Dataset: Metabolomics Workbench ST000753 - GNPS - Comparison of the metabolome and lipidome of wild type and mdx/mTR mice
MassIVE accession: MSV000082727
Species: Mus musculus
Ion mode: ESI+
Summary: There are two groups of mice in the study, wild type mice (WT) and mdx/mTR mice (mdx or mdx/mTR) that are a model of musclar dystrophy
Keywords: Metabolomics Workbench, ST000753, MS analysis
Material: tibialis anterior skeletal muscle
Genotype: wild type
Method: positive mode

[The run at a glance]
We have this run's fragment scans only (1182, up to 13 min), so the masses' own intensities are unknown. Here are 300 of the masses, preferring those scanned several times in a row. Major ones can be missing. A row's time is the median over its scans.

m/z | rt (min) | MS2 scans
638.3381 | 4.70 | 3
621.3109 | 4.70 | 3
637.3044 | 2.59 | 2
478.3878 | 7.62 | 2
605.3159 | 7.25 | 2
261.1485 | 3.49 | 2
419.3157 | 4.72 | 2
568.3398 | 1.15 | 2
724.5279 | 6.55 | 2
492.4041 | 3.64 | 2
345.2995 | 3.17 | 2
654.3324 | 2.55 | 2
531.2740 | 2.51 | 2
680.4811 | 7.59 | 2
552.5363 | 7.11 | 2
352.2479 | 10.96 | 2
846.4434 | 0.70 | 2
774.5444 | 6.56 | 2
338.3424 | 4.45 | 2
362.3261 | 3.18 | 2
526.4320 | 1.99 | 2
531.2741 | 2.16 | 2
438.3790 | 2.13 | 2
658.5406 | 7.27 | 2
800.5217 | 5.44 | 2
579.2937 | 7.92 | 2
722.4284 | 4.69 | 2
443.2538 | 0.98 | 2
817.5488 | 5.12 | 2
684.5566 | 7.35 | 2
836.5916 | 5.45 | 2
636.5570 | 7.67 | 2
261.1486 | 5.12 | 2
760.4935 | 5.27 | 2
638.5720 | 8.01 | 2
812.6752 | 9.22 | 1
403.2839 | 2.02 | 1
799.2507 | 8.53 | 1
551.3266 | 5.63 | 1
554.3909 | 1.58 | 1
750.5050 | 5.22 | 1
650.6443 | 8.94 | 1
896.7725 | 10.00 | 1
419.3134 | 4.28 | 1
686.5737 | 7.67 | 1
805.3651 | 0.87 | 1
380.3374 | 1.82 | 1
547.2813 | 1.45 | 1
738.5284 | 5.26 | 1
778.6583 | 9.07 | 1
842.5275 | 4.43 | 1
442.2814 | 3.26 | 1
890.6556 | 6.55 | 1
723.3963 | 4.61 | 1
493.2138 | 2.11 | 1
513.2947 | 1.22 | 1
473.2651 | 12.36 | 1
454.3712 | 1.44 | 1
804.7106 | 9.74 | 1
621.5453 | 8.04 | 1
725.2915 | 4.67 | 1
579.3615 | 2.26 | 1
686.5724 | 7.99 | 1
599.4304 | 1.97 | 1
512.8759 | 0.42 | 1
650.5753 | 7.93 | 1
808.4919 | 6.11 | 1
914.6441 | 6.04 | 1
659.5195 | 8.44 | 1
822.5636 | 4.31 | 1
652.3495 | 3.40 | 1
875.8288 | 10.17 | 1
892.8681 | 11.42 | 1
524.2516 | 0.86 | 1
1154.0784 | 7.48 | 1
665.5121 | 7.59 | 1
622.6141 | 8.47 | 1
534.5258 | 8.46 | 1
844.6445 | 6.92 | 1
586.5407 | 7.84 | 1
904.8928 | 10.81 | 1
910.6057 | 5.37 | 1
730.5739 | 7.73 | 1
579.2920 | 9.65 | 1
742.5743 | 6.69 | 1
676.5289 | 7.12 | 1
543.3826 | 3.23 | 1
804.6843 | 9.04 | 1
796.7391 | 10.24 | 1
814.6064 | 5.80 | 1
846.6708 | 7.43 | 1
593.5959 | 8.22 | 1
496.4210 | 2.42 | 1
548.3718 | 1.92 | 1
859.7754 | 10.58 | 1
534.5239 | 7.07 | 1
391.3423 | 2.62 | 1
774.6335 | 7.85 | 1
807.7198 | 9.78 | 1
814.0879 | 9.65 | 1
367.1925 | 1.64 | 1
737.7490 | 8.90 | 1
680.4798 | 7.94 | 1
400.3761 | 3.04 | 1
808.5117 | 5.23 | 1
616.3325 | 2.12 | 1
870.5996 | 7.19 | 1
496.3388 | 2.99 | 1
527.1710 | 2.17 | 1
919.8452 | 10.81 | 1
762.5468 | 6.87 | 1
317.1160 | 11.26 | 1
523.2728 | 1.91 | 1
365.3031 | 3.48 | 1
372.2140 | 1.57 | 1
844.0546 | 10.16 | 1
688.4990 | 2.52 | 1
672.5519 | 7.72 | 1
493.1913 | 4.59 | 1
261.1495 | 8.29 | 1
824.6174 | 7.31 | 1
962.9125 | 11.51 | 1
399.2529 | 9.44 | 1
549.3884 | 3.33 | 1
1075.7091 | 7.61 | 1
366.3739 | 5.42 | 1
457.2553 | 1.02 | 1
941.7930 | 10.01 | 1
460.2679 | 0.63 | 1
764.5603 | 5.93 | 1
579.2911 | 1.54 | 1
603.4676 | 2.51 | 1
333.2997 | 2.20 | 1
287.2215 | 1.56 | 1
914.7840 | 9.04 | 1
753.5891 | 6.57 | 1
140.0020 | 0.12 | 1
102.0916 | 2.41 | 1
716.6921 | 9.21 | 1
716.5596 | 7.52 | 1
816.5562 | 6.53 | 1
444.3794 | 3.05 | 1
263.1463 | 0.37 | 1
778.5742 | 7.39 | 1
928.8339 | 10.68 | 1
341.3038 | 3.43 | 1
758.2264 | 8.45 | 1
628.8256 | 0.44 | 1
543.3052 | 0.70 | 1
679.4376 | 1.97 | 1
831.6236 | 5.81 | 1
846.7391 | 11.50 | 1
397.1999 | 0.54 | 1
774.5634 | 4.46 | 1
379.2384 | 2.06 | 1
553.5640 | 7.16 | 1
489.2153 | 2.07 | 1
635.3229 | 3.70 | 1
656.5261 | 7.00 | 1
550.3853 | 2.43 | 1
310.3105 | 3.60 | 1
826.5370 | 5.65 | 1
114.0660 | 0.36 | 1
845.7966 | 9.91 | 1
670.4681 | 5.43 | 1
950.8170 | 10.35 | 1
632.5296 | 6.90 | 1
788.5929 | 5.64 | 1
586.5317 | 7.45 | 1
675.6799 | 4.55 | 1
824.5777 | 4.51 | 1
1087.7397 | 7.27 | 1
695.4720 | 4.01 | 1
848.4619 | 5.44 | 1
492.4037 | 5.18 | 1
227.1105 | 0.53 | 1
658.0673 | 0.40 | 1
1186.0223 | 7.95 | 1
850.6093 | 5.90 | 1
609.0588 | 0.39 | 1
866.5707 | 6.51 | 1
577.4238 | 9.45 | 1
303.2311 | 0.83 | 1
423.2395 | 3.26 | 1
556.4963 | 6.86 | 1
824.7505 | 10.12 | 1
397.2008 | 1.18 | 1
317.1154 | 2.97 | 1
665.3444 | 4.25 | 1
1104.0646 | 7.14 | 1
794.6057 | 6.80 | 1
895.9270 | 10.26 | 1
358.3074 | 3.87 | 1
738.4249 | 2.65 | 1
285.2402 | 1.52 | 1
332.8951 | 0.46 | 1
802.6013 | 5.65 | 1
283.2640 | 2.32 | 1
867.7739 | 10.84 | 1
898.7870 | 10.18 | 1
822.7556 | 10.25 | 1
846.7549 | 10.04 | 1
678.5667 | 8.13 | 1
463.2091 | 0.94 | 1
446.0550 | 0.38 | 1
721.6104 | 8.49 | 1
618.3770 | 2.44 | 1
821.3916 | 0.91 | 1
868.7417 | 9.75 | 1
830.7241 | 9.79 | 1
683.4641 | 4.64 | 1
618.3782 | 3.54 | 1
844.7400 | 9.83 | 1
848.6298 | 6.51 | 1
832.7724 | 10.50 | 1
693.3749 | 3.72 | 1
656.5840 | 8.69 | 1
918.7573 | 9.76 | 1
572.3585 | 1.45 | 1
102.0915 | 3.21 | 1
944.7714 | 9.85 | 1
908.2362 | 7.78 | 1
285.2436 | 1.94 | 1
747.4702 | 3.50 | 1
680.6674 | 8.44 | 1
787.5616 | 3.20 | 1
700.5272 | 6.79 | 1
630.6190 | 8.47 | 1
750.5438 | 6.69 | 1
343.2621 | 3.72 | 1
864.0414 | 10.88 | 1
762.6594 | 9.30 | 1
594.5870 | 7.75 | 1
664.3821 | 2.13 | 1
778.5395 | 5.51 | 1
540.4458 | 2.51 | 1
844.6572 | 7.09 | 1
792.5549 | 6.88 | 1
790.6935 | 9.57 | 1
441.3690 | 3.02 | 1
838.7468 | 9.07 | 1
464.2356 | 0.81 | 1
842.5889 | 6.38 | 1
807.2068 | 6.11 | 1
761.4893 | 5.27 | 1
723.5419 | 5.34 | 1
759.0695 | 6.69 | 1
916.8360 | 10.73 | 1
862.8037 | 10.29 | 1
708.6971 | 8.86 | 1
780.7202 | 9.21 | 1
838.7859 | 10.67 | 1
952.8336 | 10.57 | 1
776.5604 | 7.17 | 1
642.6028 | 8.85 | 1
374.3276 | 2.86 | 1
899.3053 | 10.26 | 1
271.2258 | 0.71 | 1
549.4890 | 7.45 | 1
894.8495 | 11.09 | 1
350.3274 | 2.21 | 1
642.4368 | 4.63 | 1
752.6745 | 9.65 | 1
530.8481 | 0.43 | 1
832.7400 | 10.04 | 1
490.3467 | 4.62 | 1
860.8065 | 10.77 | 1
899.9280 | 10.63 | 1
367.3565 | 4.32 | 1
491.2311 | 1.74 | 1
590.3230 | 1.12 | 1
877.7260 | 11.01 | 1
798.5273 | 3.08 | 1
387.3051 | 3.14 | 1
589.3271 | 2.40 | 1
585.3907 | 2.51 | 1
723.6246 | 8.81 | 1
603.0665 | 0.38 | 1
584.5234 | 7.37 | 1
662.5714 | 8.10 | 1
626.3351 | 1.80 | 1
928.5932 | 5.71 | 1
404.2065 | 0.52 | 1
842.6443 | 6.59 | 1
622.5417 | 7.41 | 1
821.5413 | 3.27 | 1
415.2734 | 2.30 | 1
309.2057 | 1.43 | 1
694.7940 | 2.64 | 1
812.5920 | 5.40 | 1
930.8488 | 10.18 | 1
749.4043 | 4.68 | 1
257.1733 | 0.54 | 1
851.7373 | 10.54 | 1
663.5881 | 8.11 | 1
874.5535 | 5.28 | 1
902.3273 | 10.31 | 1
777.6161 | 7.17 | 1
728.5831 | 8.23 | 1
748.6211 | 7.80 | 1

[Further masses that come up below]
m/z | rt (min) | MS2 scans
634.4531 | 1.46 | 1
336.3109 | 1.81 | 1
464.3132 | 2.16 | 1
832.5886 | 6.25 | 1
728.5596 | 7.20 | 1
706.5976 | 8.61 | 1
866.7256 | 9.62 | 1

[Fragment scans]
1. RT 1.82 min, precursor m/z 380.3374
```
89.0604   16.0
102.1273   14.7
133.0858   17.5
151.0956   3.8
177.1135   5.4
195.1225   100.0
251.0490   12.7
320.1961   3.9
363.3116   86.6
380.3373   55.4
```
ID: [M+NH4]+ of C20H42O5; probably 3,6,9,12-Tetraoxatetracosan-1-ol, CCCCCCCCCCCCOCCOCCOCCOCCO or a near isomer. Confidence 0.79. Class: Organooxygen compounds.
Assigned peaks: 195.1225 C8H19O5+ loss of C12H27N; 363.3116 C20H43O5+ loss of NH3; 380.3373 C20H46NO5+ precursor

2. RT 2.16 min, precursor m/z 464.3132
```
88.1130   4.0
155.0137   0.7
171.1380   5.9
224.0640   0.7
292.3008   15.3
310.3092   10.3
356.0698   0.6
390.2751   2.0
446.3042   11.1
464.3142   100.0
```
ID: [M+H]+ of LPE O-18:2, C23H46NO6P. Confidence 0.93.
Assigned peaks: 88.1130 C5H14N+; 171.1380 C10H19O2+; 292.3008 C20H38N+ loss of C3H9O6P; 310.3092 C20H40NO+ loss of C3H7O5P; 390.2751 C20H41NO4P+ loss of C3H6O2; 446.3042 C23H45NO5P+ loss of H2O; 464.3142 C23H47NO6P+ precursor

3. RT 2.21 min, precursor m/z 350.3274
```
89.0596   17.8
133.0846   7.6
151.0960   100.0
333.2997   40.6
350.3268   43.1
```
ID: [M+NH4]+ of C19H40O4; a weak lead is 2-[2-(2-tridecoxyethoxy)ethoxy]ethanol, CCCCCCCCCCCCCOCCOCCOCCO or something close to it. Confidence 0.51. Class: Organooxygen compounds.
Assigned peaks: 151.0960 C6H15O4+ loss of C13H29N; 333.2997 C19H41O4+ loss of NH3; 350.3268 C19H44NO4+ precursor

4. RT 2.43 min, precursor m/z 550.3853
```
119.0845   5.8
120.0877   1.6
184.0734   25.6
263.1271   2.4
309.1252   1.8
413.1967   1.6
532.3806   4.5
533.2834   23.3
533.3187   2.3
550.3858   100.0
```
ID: lysophosphatidylcholine; LPC 20:1; C28H56NO7P; [M+H]+.
Assigned peaks: 184.0734 C5H15NO4P+; 263.1271 C15H19O4+; 550.3858 C28H57NO7P+ precursor

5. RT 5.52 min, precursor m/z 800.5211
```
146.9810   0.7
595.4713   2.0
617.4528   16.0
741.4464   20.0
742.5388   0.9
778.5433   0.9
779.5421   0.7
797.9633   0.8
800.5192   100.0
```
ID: Tentatively the lipid PC 36:6 (C44H76NO8P, [M+Na]+). Confidence 0.60.
Assigned peaks: 741.4464 C41H67NaO8P+ loss of C3H9N; 800.5192 C44H76NNaO8P+ precursor

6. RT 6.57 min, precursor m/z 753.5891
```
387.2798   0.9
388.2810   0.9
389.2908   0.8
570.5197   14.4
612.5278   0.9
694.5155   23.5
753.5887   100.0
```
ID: [M+Na]+ of SM 36:1;O2, C41H83N2O6P. Confidence 0.95.
Assigned peaks: 570.5197 C36H69NNaO2+ loss of C5H14NO4P; 694.5155 C38H74NNaO6P+ loss of C3H9N; 753.5887 C41H83N2NaO6P+ precursor

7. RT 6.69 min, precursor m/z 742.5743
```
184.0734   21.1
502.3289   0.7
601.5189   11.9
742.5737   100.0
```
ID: [M+H]+ of PC O-34:3, C42H80NO7P. Confidence 0.98.
Assigned peaks: 184.0734 C5H15NO4P+; 601.5189 C39H69O4+; 742.5737 C42H81NO7P+ precursor

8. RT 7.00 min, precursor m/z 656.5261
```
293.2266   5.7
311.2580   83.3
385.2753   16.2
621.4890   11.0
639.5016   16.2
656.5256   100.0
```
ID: Level 3: DG 16:1_22:6 | C41H66O5 | [M+NH4]+.
Assigned peaks: 293.2266 C22H29+; 311.2580 C19H35O3+; 385.2753 C25H37O3+; 621.4890 C41H65O4+ loss of H2O + NH3; 639.5016 C41H67O5+ loss of NH3; 656.5256 C41H70NO5+ precursor

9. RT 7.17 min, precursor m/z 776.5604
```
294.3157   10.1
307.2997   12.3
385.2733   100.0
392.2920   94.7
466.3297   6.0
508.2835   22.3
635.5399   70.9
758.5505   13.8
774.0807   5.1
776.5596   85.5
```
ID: Tentatively the lipid PE O-40:7 (C45H78NO7P, [M+H]+). Confidence 0.51.
Assigned peaks: 294.3157 C20H40N+; 307.2997 C21H39O+; 392.2920 C20H43NO4P+; 508.2835 C27H43NO6P+; 635.5399 C43H71O3+ loss of C2H8NO4P; 758.5505 C45H77NO6P+ loss of H2O; 776.5596 C45H79NO7P+ precursor

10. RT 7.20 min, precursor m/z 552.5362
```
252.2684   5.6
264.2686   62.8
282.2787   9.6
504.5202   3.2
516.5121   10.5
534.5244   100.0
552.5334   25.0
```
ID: Fragments are those of a ceramide. Mass fits Cer 18:1;O2/17:0, C35H69NO3, as [M+H]+.
Assigned peaks: 252.2684 C17H34N+; 264.2686 C18H34N+; 282.2787 C18H36NO+; 516.5121 C35H66NO+ loss of 2 H2O; 534.5244 C35H68NO2+ loss of H2O; 552.5334 C35H70NO3+ precursor

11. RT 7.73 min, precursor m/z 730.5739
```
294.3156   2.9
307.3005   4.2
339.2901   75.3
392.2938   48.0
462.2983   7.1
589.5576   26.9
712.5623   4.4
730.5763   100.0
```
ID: Tentatively the lipid PE O-36:2 (C41H80NO7P, [M+H]+). Confidence 0.55.
Assigned peaks: 307.3005 C21H39O+; 339.2901 C21H39O3+; 462.2983 C23H45NO6P+; 589.5576 C39H73O3+ loss of C2H8NO4P; 712.5623 C41H79NO6P+ loss of H2O; 730.5763 C41H81NO7P+ precursor

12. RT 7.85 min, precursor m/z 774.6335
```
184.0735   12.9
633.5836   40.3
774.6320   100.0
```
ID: Likely the lipid PC O-36:1 (C44H88NO7P, [M+H]+). This scan alone may not settle the call. Confidence 0.74.
Assigned peaks: 184.0735 C5H15NO4P+; 633.5836 C41H77O4+; 774.6320 C44H89NO7P+ precursor

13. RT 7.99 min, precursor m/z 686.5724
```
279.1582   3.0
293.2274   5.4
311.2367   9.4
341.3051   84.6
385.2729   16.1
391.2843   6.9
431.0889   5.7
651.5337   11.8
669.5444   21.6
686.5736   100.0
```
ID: DG 18:0_22:6, C43H72O5, [M+NH4]+; diacylglycerol by its class-specific fragments.
Assigned peaks: 293.2274 C22H29+; 311.2367 C22H31O+; 341.3051 C21H41O3+; 385.2729 C25H37O3+; 391.2843 C24H39O4+; 651.5337 C43H71O4+ loss of H2O + NH3; 669.5444 C43H73O5+ loss of NH3; 686.5736 C43H76NO5+ precursor

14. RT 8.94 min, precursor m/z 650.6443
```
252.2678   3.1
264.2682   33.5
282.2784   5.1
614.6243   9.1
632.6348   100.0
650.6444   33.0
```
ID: Cer 18:1;O2/24:0, C42H83NO3, [M+H]+; ceramide by its class-specific fragments.
Assigned peaks: 264.2682 C18H34N+; 282.2784 C18H36NO+; 614.6243 C42H80NO+ loss of 2 H2O; 632.6348 C42H82NO2+ loss of H2O; 650.6444 C42H84NO3+ precursor

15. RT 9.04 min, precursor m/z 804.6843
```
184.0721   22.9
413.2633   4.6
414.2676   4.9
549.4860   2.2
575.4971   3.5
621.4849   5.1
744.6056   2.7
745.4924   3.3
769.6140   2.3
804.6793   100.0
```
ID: Lipid: PC O-38:0 (C46H94NO7P, [M+H]+).
Assigned peaks: 621.4849 C34H70O7P+ loss of C12H25N; 804.6793 C46H95NO7P+ precursor

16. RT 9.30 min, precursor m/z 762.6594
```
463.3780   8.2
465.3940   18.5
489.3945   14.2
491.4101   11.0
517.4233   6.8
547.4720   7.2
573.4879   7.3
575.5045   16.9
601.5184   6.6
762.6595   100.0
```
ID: Level 3: TG 44:3 | C47H84O6 | [M+NH4]+.
Assigned peaks: 463.3780 C29H51O4+; 465.3940 C29H53O4+; 489.3945 C31H53O4+; 491.4101 C31H55O4+; 517.4233 C33H57O4+; 547.4720 C35H63O4+; 573.4879 C37H65O4+ loss of C10H23NO2; 575.5045 C37H67O4+ loss of C10H21NO2; 601.5184 C39H69O4+ loss of C8H19NO2; 762.6595 C47H88NO6+ precursor

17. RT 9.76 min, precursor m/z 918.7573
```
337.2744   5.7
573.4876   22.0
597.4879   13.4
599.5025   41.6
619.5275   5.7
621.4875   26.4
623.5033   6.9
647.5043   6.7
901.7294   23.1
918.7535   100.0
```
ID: Lipid: TG 56:9 (C59H96O6, [M+NH4]+).
Assigned peaks: 337.2744 C21H37O3+; 573.4876 C37H65O4+; 597.4879 C39H65O4+; 599.5025 C39H67O4+; 619.5275 C39H71O5+; 621.4875 C41H65O4+; 623.5033 C41H67O4+; 647.5043 C43H67O4+; 901.7294 C59H97O6+ loss of NH3; 918.7535 C59H100NO6+ precursor

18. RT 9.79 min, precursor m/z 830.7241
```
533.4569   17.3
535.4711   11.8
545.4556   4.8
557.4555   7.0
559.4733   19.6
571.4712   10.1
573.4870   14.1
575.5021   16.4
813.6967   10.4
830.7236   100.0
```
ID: Lipid: TG 49:4 (C52H92O6, [M+NH4]+).
Assigned peaks: 533.4569 C34H61O4+; 535.4711 C34H63O4+; 545.4556 C35H61O4+; 557.4555 C36H61O4+; 559.4733 C36H63O4+; 571.4712 C37H63O4+; 573.4870 C37H65O4+; 575.5021 C37H67O4+; 813.6967 C52H93O6+ loss of NH3; 830.7236 C52H96NO6+ precursor

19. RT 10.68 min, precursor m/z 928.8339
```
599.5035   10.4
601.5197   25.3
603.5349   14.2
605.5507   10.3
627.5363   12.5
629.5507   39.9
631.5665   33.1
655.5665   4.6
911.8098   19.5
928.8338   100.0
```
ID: [M+NH4]+ of TG 56:4, C59H106O6 (rule-based lipid annotation).
Assigned peaks: 599.5035 C39H67O4+; 601.5197 C39H69O4+; 603.5349 C39H71O4+; 605.5507 C39H73O4+; 627.5363 C41H71O4+; 629.5507 C41H73O4+; 631.5665 C41H75O4+; 655.5665 C43H75O4+; 911.8098 C59H107O6+ loss of NH3; 928.8338 C59H110NO6+ precursor

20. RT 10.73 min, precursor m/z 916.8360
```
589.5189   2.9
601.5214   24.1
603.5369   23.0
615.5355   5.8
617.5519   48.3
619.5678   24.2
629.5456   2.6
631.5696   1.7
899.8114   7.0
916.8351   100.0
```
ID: [M+NH4]+ of TG 55:3, C58H106O6 (rule-based lipid annotation).
Assigned peaks: 589.5189 C38H69O4+; 601.5214 C39H69O4+; 603.5369 C39H71O4+; 615.5355 C40H71O4+; 617.5519 C40H73O4+; 619.5678 C40H75O4+; 899.8114 C58H107O6+ loss of NH3; 916.8351 C58H110NO6+ precursor

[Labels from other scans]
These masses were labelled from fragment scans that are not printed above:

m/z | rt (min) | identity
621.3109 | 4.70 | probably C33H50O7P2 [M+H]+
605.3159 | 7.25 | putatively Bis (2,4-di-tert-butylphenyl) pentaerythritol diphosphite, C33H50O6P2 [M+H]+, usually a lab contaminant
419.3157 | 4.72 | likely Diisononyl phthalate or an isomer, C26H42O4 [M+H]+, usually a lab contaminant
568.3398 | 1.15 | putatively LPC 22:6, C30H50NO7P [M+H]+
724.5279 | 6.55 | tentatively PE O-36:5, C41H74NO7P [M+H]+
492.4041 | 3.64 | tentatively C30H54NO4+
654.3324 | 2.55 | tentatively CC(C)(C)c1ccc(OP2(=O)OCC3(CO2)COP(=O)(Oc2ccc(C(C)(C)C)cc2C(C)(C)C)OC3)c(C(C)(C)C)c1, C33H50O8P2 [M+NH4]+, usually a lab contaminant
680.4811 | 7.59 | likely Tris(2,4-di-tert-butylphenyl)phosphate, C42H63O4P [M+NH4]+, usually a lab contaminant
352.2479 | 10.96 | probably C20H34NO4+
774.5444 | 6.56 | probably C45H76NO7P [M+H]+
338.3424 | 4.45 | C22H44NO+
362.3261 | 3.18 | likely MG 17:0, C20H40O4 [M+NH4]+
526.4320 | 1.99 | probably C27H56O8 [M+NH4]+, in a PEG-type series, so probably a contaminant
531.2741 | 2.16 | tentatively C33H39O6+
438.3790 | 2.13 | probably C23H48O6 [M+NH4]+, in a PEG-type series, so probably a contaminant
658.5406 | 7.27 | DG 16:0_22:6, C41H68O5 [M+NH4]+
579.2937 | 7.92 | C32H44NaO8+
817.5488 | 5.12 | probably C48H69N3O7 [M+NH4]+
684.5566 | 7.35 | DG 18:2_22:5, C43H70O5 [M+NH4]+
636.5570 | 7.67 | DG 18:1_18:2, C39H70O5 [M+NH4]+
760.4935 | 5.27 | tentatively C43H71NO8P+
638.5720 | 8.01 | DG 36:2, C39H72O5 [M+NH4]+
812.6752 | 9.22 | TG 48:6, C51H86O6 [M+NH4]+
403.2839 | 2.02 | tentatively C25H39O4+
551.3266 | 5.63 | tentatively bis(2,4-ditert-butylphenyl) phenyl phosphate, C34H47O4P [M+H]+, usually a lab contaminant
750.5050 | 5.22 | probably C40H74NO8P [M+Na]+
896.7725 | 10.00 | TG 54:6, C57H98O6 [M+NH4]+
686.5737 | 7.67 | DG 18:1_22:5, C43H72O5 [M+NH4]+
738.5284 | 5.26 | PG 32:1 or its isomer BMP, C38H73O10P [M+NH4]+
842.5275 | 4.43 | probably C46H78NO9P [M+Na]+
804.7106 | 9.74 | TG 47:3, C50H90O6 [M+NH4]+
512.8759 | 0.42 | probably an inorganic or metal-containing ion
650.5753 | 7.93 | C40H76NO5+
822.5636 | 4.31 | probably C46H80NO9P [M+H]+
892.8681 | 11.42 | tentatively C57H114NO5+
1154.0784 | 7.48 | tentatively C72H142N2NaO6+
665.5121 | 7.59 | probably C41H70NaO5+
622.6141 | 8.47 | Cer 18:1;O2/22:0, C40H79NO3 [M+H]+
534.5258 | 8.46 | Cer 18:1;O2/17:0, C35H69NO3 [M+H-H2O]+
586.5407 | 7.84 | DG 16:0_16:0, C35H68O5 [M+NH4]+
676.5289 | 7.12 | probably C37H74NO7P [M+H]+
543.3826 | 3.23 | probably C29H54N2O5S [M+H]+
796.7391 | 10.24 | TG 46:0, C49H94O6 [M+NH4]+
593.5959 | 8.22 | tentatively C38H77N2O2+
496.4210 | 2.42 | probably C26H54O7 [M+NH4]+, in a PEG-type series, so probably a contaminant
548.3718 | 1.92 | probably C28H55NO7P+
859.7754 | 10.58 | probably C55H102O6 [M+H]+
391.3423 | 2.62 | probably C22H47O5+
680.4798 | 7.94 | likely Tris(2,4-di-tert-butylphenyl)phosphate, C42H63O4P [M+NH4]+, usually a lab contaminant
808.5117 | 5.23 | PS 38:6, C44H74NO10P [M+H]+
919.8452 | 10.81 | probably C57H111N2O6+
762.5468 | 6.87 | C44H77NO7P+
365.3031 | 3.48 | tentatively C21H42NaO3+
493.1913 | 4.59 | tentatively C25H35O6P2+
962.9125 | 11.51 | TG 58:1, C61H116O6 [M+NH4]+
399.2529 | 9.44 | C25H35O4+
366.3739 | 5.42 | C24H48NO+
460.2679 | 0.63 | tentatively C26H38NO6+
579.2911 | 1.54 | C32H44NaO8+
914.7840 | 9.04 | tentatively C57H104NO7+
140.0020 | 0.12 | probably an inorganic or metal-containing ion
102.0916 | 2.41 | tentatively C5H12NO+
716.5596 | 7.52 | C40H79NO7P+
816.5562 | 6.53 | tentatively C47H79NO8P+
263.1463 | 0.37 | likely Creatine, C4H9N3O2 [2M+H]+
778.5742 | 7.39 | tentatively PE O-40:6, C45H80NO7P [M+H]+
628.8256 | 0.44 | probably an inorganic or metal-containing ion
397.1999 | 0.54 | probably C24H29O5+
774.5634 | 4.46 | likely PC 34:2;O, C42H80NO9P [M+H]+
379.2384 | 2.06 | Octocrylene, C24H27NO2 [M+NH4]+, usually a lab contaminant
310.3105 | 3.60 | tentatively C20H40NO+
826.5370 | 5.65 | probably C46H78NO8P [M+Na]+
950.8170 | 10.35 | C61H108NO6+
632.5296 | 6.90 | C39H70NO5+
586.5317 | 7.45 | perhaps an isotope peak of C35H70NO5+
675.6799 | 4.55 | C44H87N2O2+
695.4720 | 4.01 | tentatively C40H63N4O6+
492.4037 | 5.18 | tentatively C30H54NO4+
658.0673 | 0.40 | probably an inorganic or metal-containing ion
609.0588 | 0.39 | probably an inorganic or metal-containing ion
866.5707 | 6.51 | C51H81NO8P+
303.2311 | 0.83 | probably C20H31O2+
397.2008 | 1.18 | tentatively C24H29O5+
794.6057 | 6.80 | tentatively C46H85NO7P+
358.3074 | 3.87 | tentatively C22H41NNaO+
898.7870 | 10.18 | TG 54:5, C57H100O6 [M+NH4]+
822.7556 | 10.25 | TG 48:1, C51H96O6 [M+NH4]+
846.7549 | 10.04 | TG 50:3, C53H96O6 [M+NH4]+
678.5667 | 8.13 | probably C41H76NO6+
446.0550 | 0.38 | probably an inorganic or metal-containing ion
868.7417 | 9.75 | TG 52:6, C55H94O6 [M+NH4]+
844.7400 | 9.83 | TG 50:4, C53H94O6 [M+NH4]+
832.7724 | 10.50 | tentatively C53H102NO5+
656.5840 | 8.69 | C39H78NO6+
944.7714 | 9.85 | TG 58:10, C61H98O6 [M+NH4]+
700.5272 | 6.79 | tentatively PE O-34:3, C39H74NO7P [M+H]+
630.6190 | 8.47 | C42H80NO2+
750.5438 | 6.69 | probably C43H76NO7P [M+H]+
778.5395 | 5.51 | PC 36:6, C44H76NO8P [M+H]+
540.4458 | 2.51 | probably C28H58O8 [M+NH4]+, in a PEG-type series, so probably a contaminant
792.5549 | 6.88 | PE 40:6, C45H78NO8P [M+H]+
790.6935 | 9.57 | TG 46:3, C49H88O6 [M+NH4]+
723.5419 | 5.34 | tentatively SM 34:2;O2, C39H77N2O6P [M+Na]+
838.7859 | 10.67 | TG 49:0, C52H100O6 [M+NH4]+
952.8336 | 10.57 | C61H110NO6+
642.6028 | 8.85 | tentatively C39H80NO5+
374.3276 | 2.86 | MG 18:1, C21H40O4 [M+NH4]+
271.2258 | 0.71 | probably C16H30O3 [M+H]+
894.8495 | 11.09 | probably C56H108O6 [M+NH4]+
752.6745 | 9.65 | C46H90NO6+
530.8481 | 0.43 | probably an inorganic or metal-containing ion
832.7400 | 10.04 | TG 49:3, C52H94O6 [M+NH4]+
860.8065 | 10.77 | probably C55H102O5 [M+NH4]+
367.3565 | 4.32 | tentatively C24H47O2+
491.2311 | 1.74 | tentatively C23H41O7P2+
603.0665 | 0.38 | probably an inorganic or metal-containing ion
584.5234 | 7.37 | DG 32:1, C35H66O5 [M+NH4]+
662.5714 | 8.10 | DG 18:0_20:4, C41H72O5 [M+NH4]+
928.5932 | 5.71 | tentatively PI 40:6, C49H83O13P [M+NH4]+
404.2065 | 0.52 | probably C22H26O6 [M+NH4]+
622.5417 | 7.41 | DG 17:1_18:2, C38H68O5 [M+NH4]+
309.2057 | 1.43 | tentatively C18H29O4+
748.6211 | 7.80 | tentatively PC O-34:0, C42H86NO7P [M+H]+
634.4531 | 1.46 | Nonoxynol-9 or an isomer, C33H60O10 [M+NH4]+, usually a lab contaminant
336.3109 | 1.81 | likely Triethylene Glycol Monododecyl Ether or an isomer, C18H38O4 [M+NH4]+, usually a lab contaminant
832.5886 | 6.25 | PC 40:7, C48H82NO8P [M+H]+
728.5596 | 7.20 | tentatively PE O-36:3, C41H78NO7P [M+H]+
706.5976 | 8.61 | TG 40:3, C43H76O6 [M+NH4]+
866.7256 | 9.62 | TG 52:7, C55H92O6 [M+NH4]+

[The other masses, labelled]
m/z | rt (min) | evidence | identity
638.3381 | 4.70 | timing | probably [M+NH4]+ of the molecule that gives 621.3109 (C33H50O7P2)
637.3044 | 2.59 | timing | probably [M+H]+ of the molecule that gives 654.3324 (C33H50O8P2), usually a lab contaminant
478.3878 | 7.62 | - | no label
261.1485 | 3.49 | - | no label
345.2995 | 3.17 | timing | probably [M+H]+ of the molecule that gives 362.3261 (likely MG 17:0)
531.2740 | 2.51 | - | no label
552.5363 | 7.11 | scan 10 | Cer 18:1;O2/17:0, C35H69NO3 [M+H]+
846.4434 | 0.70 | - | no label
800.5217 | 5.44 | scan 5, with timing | probably [M+Na]+ of the molecule that gives 778.5395 (PC 36:6)
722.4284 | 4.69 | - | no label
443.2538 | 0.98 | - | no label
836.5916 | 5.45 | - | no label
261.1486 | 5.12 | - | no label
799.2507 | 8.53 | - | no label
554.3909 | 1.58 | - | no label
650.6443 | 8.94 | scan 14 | Cer 18:1;O2/24:0, C42H83NO3 [M+H]+
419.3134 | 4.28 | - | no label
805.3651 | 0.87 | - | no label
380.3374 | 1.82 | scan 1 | likely 3,6,9,12-Tetraoxatetracosan-1-ol or an isomer, C20H42O5 [M+NH4]+, usually a lab contaminant
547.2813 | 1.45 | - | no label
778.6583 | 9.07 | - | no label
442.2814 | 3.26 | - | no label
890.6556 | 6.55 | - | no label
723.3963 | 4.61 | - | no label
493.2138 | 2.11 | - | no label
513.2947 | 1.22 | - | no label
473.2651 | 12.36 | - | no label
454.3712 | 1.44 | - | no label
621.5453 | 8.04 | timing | probably [M+H]+ of the molecule that gives 638.5720 (DG 36:2)
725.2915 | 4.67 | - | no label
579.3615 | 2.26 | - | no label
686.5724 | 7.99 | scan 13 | DG 18:0_22:6, C43H72O5 [M+NH4]+
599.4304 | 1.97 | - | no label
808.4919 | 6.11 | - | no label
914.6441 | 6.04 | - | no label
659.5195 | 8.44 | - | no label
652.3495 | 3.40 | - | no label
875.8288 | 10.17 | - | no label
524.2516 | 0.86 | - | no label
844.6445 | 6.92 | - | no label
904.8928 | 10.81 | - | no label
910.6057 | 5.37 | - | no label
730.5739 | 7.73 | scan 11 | tentatively PE O-36:2, C41H80NO7P [M+H]+
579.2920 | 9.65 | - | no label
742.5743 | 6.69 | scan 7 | PC O-34:3, C42H80NO7P [M+H]+
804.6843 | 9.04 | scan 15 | PC O-38:0, C46H94NO7P [M+H]+
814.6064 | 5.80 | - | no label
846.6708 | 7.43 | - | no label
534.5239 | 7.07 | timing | probably [M+H-H2O]+ of the molecule that gives 552.5363 (Cer 18:1;O2/17:0)
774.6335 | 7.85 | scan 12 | likely PC O-36:1, C44H88NO7P [M+H]+
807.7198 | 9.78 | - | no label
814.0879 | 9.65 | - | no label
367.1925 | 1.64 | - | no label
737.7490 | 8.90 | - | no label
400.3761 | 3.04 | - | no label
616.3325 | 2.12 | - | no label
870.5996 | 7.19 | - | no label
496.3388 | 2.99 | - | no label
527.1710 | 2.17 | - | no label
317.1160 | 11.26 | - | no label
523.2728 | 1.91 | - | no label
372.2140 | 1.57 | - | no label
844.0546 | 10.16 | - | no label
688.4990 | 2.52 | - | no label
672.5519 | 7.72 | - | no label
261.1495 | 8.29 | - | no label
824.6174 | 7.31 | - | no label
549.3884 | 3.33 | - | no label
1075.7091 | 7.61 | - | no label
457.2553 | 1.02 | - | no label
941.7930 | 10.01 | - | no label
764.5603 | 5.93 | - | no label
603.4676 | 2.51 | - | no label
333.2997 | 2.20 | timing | probably [M+H]+ of the molecule that gives 350.3274 (tentatively 2-[2-(2-tridecoxyethoxy)ethoxy]ethanol or an isomer), usually a lab contaminant
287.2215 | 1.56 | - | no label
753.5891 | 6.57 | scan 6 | SM 36:1;O2, C41H83N2O6P [M+Na]+
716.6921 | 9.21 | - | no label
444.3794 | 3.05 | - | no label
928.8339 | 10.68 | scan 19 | TG 56:4, C59H106O6 [M+NH4]+
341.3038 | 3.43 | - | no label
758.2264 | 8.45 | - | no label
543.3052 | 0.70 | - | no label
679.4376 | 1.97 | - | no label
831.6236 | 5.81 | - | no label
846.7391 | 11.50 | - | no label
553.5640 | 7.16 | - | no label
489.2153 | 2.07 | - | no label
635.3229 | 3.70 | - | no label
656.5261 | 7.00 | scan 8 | DG 16:1_22:6, C41H66O5 [M+NH4]+
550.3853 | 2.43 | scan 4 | LPC 20:1, C28H56NO7P [M+H]+
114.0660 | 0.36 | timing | probably [M+H-H2O]+ of the molecule that gives 263.1463 (likely Creatine)
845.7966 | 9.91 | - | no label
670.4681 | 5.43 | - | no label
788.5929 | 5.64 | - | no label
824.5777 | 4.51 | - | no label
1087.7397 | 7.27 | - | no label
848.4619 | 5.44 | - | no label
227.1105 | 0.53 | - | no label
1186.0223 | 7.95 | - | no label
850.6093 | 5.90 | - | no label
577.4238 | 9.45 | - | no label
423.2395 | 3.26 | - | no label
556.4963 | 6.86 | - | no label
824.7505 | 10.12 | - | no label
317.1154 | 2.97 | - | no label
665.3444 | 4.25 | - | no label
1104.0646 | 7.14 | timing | probably [2M+H]+ of the molecule that gives 552.5363 (Cer 18:1;O2/17:0)
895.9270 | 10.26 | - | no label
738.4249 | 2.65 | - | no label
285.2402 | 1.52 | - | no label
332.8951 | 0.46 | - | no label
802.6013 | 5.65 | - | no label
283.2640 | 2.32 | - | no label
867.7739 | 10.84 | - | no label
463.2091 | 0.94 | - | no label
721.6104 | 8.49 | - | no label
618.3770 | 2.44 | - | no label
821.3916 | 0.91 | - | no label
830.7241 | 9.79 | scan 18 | TG 49:4, C52H92O6 [M+NH4]+
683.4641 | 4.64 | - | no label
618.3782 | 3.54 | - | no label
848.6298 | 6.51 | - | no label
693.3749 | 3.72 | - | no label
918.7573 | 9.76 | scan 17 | TG 56:9, C59H96O6 [M+NH4]+
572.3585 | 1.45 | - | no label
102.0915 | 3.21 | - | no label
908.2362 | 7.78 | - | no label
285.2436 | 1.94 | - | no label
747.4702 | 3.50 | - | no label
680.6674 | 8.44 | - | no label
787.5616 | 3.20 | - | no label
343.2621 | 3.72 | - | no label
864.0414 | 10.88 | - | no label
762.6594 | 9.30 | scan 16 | TG 44:3, C47H84O6 [M+NH4]+
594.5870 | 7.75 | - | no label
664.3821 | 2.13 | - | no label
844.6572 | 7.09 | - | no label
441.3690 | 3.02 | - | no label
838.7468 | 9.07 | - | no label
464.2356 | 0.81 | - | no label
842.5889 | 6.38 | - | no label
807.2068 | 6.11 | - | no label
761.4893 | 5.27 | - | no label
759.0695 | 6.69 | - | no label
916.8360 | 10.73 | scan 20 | TG 55:3, C58H106O6 [M+NH4]+
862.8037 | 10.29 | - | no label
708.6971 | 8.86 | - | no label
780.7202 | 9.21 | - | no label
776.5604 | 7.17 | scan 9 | tentatively PE O-40:7, C45H78NO7P [M+H]+
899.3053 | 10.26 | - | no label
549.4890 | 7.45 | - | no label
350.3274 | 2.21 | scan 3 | tentatively 2-[2-(2-tridecoxyethoxy)ethoxy]ethanol or an isomer, C19H40O4 [M+NH4]+, usually a lab contaminant
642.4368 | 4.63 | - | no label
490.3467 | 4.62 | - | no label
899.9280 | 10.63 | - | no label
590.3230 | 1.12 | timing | probably [M+Na]+ of the molecule that gives 568.3398 (putatively LPC 22:6)
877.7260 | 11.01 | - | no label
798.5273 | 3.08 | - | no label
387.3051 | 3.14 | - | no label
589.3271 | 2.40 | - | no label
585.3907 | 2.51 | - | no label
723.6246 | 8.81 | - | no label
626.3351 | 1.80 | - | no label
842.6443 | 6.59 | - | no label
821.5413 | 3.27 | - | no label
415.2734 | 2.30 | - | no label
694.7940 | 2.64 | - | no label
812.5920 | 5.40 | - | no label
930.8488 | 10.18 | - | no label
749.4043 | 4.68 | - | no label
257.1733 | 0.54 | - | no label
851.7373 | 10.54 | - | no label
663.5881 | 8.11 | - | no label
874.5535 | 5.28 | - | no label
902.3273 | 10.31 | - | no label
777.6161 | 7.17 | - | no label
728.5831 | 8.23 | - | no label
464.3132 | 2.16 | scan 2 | LPE O-18:2, C23H46NO6P [M+H]+

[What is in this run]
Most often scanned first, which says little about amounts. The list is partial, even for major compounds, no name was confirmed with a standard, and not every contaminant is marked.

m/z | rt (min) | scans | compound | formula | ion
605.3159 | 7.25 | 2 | putatively Bis (2,4-di-tert-butylphenyl) pentaerythritol diphosphite, usually a lab contaminant | C33H50O6P2 | [M+H]+
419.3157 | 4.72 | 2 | likely Diisononyl phthalate or an isomer, usually a lab contaminant | C26H42O4 | [M+H]+
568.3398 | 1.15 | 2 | putatively LPC 22:6 | C30H50NO7P | [M+H]+
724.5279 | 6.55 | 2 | tentatively PE O-36:5 | C41H74NO7P | [M+H]+
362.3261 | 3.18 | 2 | likely MG 17:0 | C20H40O4 | [M+NH4]+
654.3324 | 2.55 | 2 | tentatively CC(C)(C)c1ccc(OP2(=O)OCC3(CO2)COP(=O)(Oc2ccc(C(C)(C)C)cc2C(C)(C)C)OC3)c(C(C)(C)C)c1, usually a lab contaminant | C33H50O8P2 | [M+NH4]+
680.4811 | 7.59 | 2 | likely Tris(2,4-di-tert-butylphenyl)phosphate, usually a lab contaminant | C42H63O4P | [M+NH4]+
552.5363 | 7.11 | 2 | Cer 18:1;O2/17:0 | C35H69NO3 | [M+H]+
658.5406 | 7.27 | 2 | DG 16:0_22:6 | C41H68O5 | [M+NH4]+
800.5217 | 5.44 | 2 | PC 36:6 | C44H76NO8P | probably [M+Na]+
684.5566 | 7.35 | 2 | DG 18:2_22:5 | C43H70O5 | [M+NH4]+
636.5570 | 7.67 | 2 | DG 18:1_18:2 | C39H70O5 | [M+NH4]+
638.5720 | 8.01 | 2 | DG 36:2 | C39H72O5 | [M+NH4]+
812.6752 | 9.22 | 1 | TG 48:6 | C51H86O6 | [M+NH4]+
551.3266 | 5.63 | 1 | tentatively bis(2,4-ditert-butylphenyl) phenyl phosphate, usually a lab contaminant | C34H47O4P | [M+H]+
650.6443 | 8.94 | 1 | Cer 18:1;O2/24:0 | C42H83NO3 | [M+H]+
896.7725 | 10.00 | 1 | TG 54:6 | C57H98O6 | [M+NH4]+
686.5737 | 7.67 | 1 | DG 18:1_22:5 | C43H72O5 | [M+NH4]+
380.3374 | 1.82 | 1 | likely 3,6,9,12-Tetraoxatetracosan-1-ol or an isomer, usually a lab contaminant | C20H42O5 | [M+NH4]+
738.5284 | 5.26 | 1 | PG 32:1 or its isomer BMP | C38H73O10P | [M+NH4]+
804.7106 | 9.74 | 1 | TG 47:3 | C50H90O6 | [M+NH4]+
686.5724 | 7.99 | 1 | DG 18:0_22:6 | C43H72O5 | [M+NH4]+
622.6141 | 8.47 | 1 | Cer 18:1;O2/22:0 | C40H79NO3 | [M+H]+
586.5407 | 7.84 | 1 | DG 16:0_16:0 | C35H68O5 | [M+NH4]+
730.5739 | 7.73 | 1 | tentatively PE O-36:2 | C41H80NO7P | [M+H]+
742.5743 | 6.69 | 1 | PC O-34:3 | C42H80NO7P | [M+H]+
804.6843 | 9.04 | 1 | PC O-38:0 | C46H94NO7P | [M+H]+
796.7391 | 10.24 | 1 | TG 46:0 | C49H94O6 | [M+NH4]+
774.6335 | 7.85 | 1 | likely PC O-36:1 | C44H88NO7P | [M+H]+
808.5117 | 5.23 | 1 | PS 38:6 | C44H74NO10P | [M+H]+
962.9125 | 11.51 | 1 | TG 58:1 | C61H116O6 | [M+NH4]+
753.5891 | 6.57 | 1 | SM 36:1;O2 | C41H83N2O6P | [M+Na]+
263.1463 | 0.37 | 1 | likely Creatine | C4H9N3O2 | [2M+H]+
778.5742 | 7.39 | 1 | tentatively PE O-40:6 | C45H80NO7P | [M+H]+
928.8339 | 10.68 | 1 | TG 56:4 | C59H106O6 | [M+NH4]+
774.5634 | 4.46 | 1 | likely PC 34:2;O | C42H80NO9P | [M+H]+
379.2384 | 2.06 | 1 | Octocrylene, usually a lab contaminant | C24H27NO2 | [M+NH4]+
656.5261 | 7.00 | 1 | DG 16:1_22:6 | C41H66O5 | [M+NH4]+
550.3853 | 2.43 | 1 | LPC 20:1 | C28H56NO7P | [M+H]+
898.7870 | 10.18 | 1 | TG 54:5 | C57H100O6 | [M+NH4]+
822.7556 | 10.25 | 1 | TG 48:1 | C51H96O6 | [M+NH4]+
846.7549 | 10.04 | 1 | TG 50:3 | C53H96O6 | [M+NH4]+
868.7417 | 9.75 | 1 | TG 52:6 | C55H94O6 | [M+NH4]+
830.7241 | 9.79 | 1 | TG 49:4 | C52H92O6 | [M+NH4]+
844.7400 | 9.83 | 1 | TG 50:4 | C53H94O6 | [M+NH4]+
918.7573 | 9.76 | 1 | TG 56:9 | C59H96O6 | [M+NH4]+
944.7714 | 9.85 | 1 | TG 58:10 | C61H98O6 | [M+NH4]+
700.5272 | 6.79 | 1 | tentatively PE O-34:3 | C39H74NO7P | [M+H]+
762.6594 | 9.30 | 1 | TG 44:3 | C47H84O6 | [M+NH4]+
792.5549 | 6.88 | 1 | PE 40:6 | C45H78NO8P | [M+H]+
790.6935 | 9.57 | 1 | TG 46:3 | C49H88O6 | [M+NH4]+
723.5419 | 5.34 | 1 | tentatively SM 34:2;O2 | C39H77N2O6P | [M+Na]+
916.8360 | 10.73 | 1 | TG 55:3 | C58H106O6 | [M+NH4]+
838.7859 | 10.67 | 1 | TG 49:0 | C52H100O6 | [M+NH4]+
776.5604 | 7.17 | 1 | tentatively PE O-40:7 | C45H78NO7P | [M+H]+
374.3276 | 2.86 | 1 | MG 18:1 | C21H40O4 | [M+NH4]+
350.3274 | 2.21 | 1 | tentatively 2-[2-(2-tridecoxyethoxy)ethoxy]ethanol or an isomer, usually a lab contaminant | C19H40O4 | [M+NH4]+
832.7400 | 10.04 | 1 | TG 49:3 | C52H94O6 | [M+NH4]+
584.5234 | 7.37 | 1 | DG 32:1 | C35H66O5 | [M+NH4]+
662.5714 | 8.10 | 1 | DG 18:0_20:4 | C41H72O5 | [M+NH4]+
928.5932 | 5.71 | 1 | tentatively PI 40:6 | C49H83O13P | [M+NH4]+
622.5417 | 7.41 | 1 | DG 17:1_18:2 | C38H68O5 | [M+NH4]+
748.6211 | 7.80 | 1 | tentatively PC O-34:0 | C42H86NO7P | [M+H]+
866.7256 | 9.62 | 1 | TG 52:7 | C55H92O6 | [M+NH4]+
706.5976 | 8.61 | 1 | TG 40:3 | C43H76O6 | [M+NH4]+
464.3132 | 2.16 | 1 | LPE O-18:2 | C23H46NO6P | [M+H]+
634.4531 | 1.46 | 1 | Nonoxynol-9 or an isomer, usually a lab contaminant | C33H60O10 | [M+NH4]+
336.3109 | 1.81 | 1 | likely Triethylene Glycol Monododecyl Ether or an isomer, usually a lab contaminant | C18H38O4 | [M+NH4]+
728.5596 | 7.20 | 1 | tentatively PE O-36:3 | C41H78NO7P | [M+H]+
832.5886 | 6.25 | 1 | PC 40:7 | C48H82NO8P | [M+H]+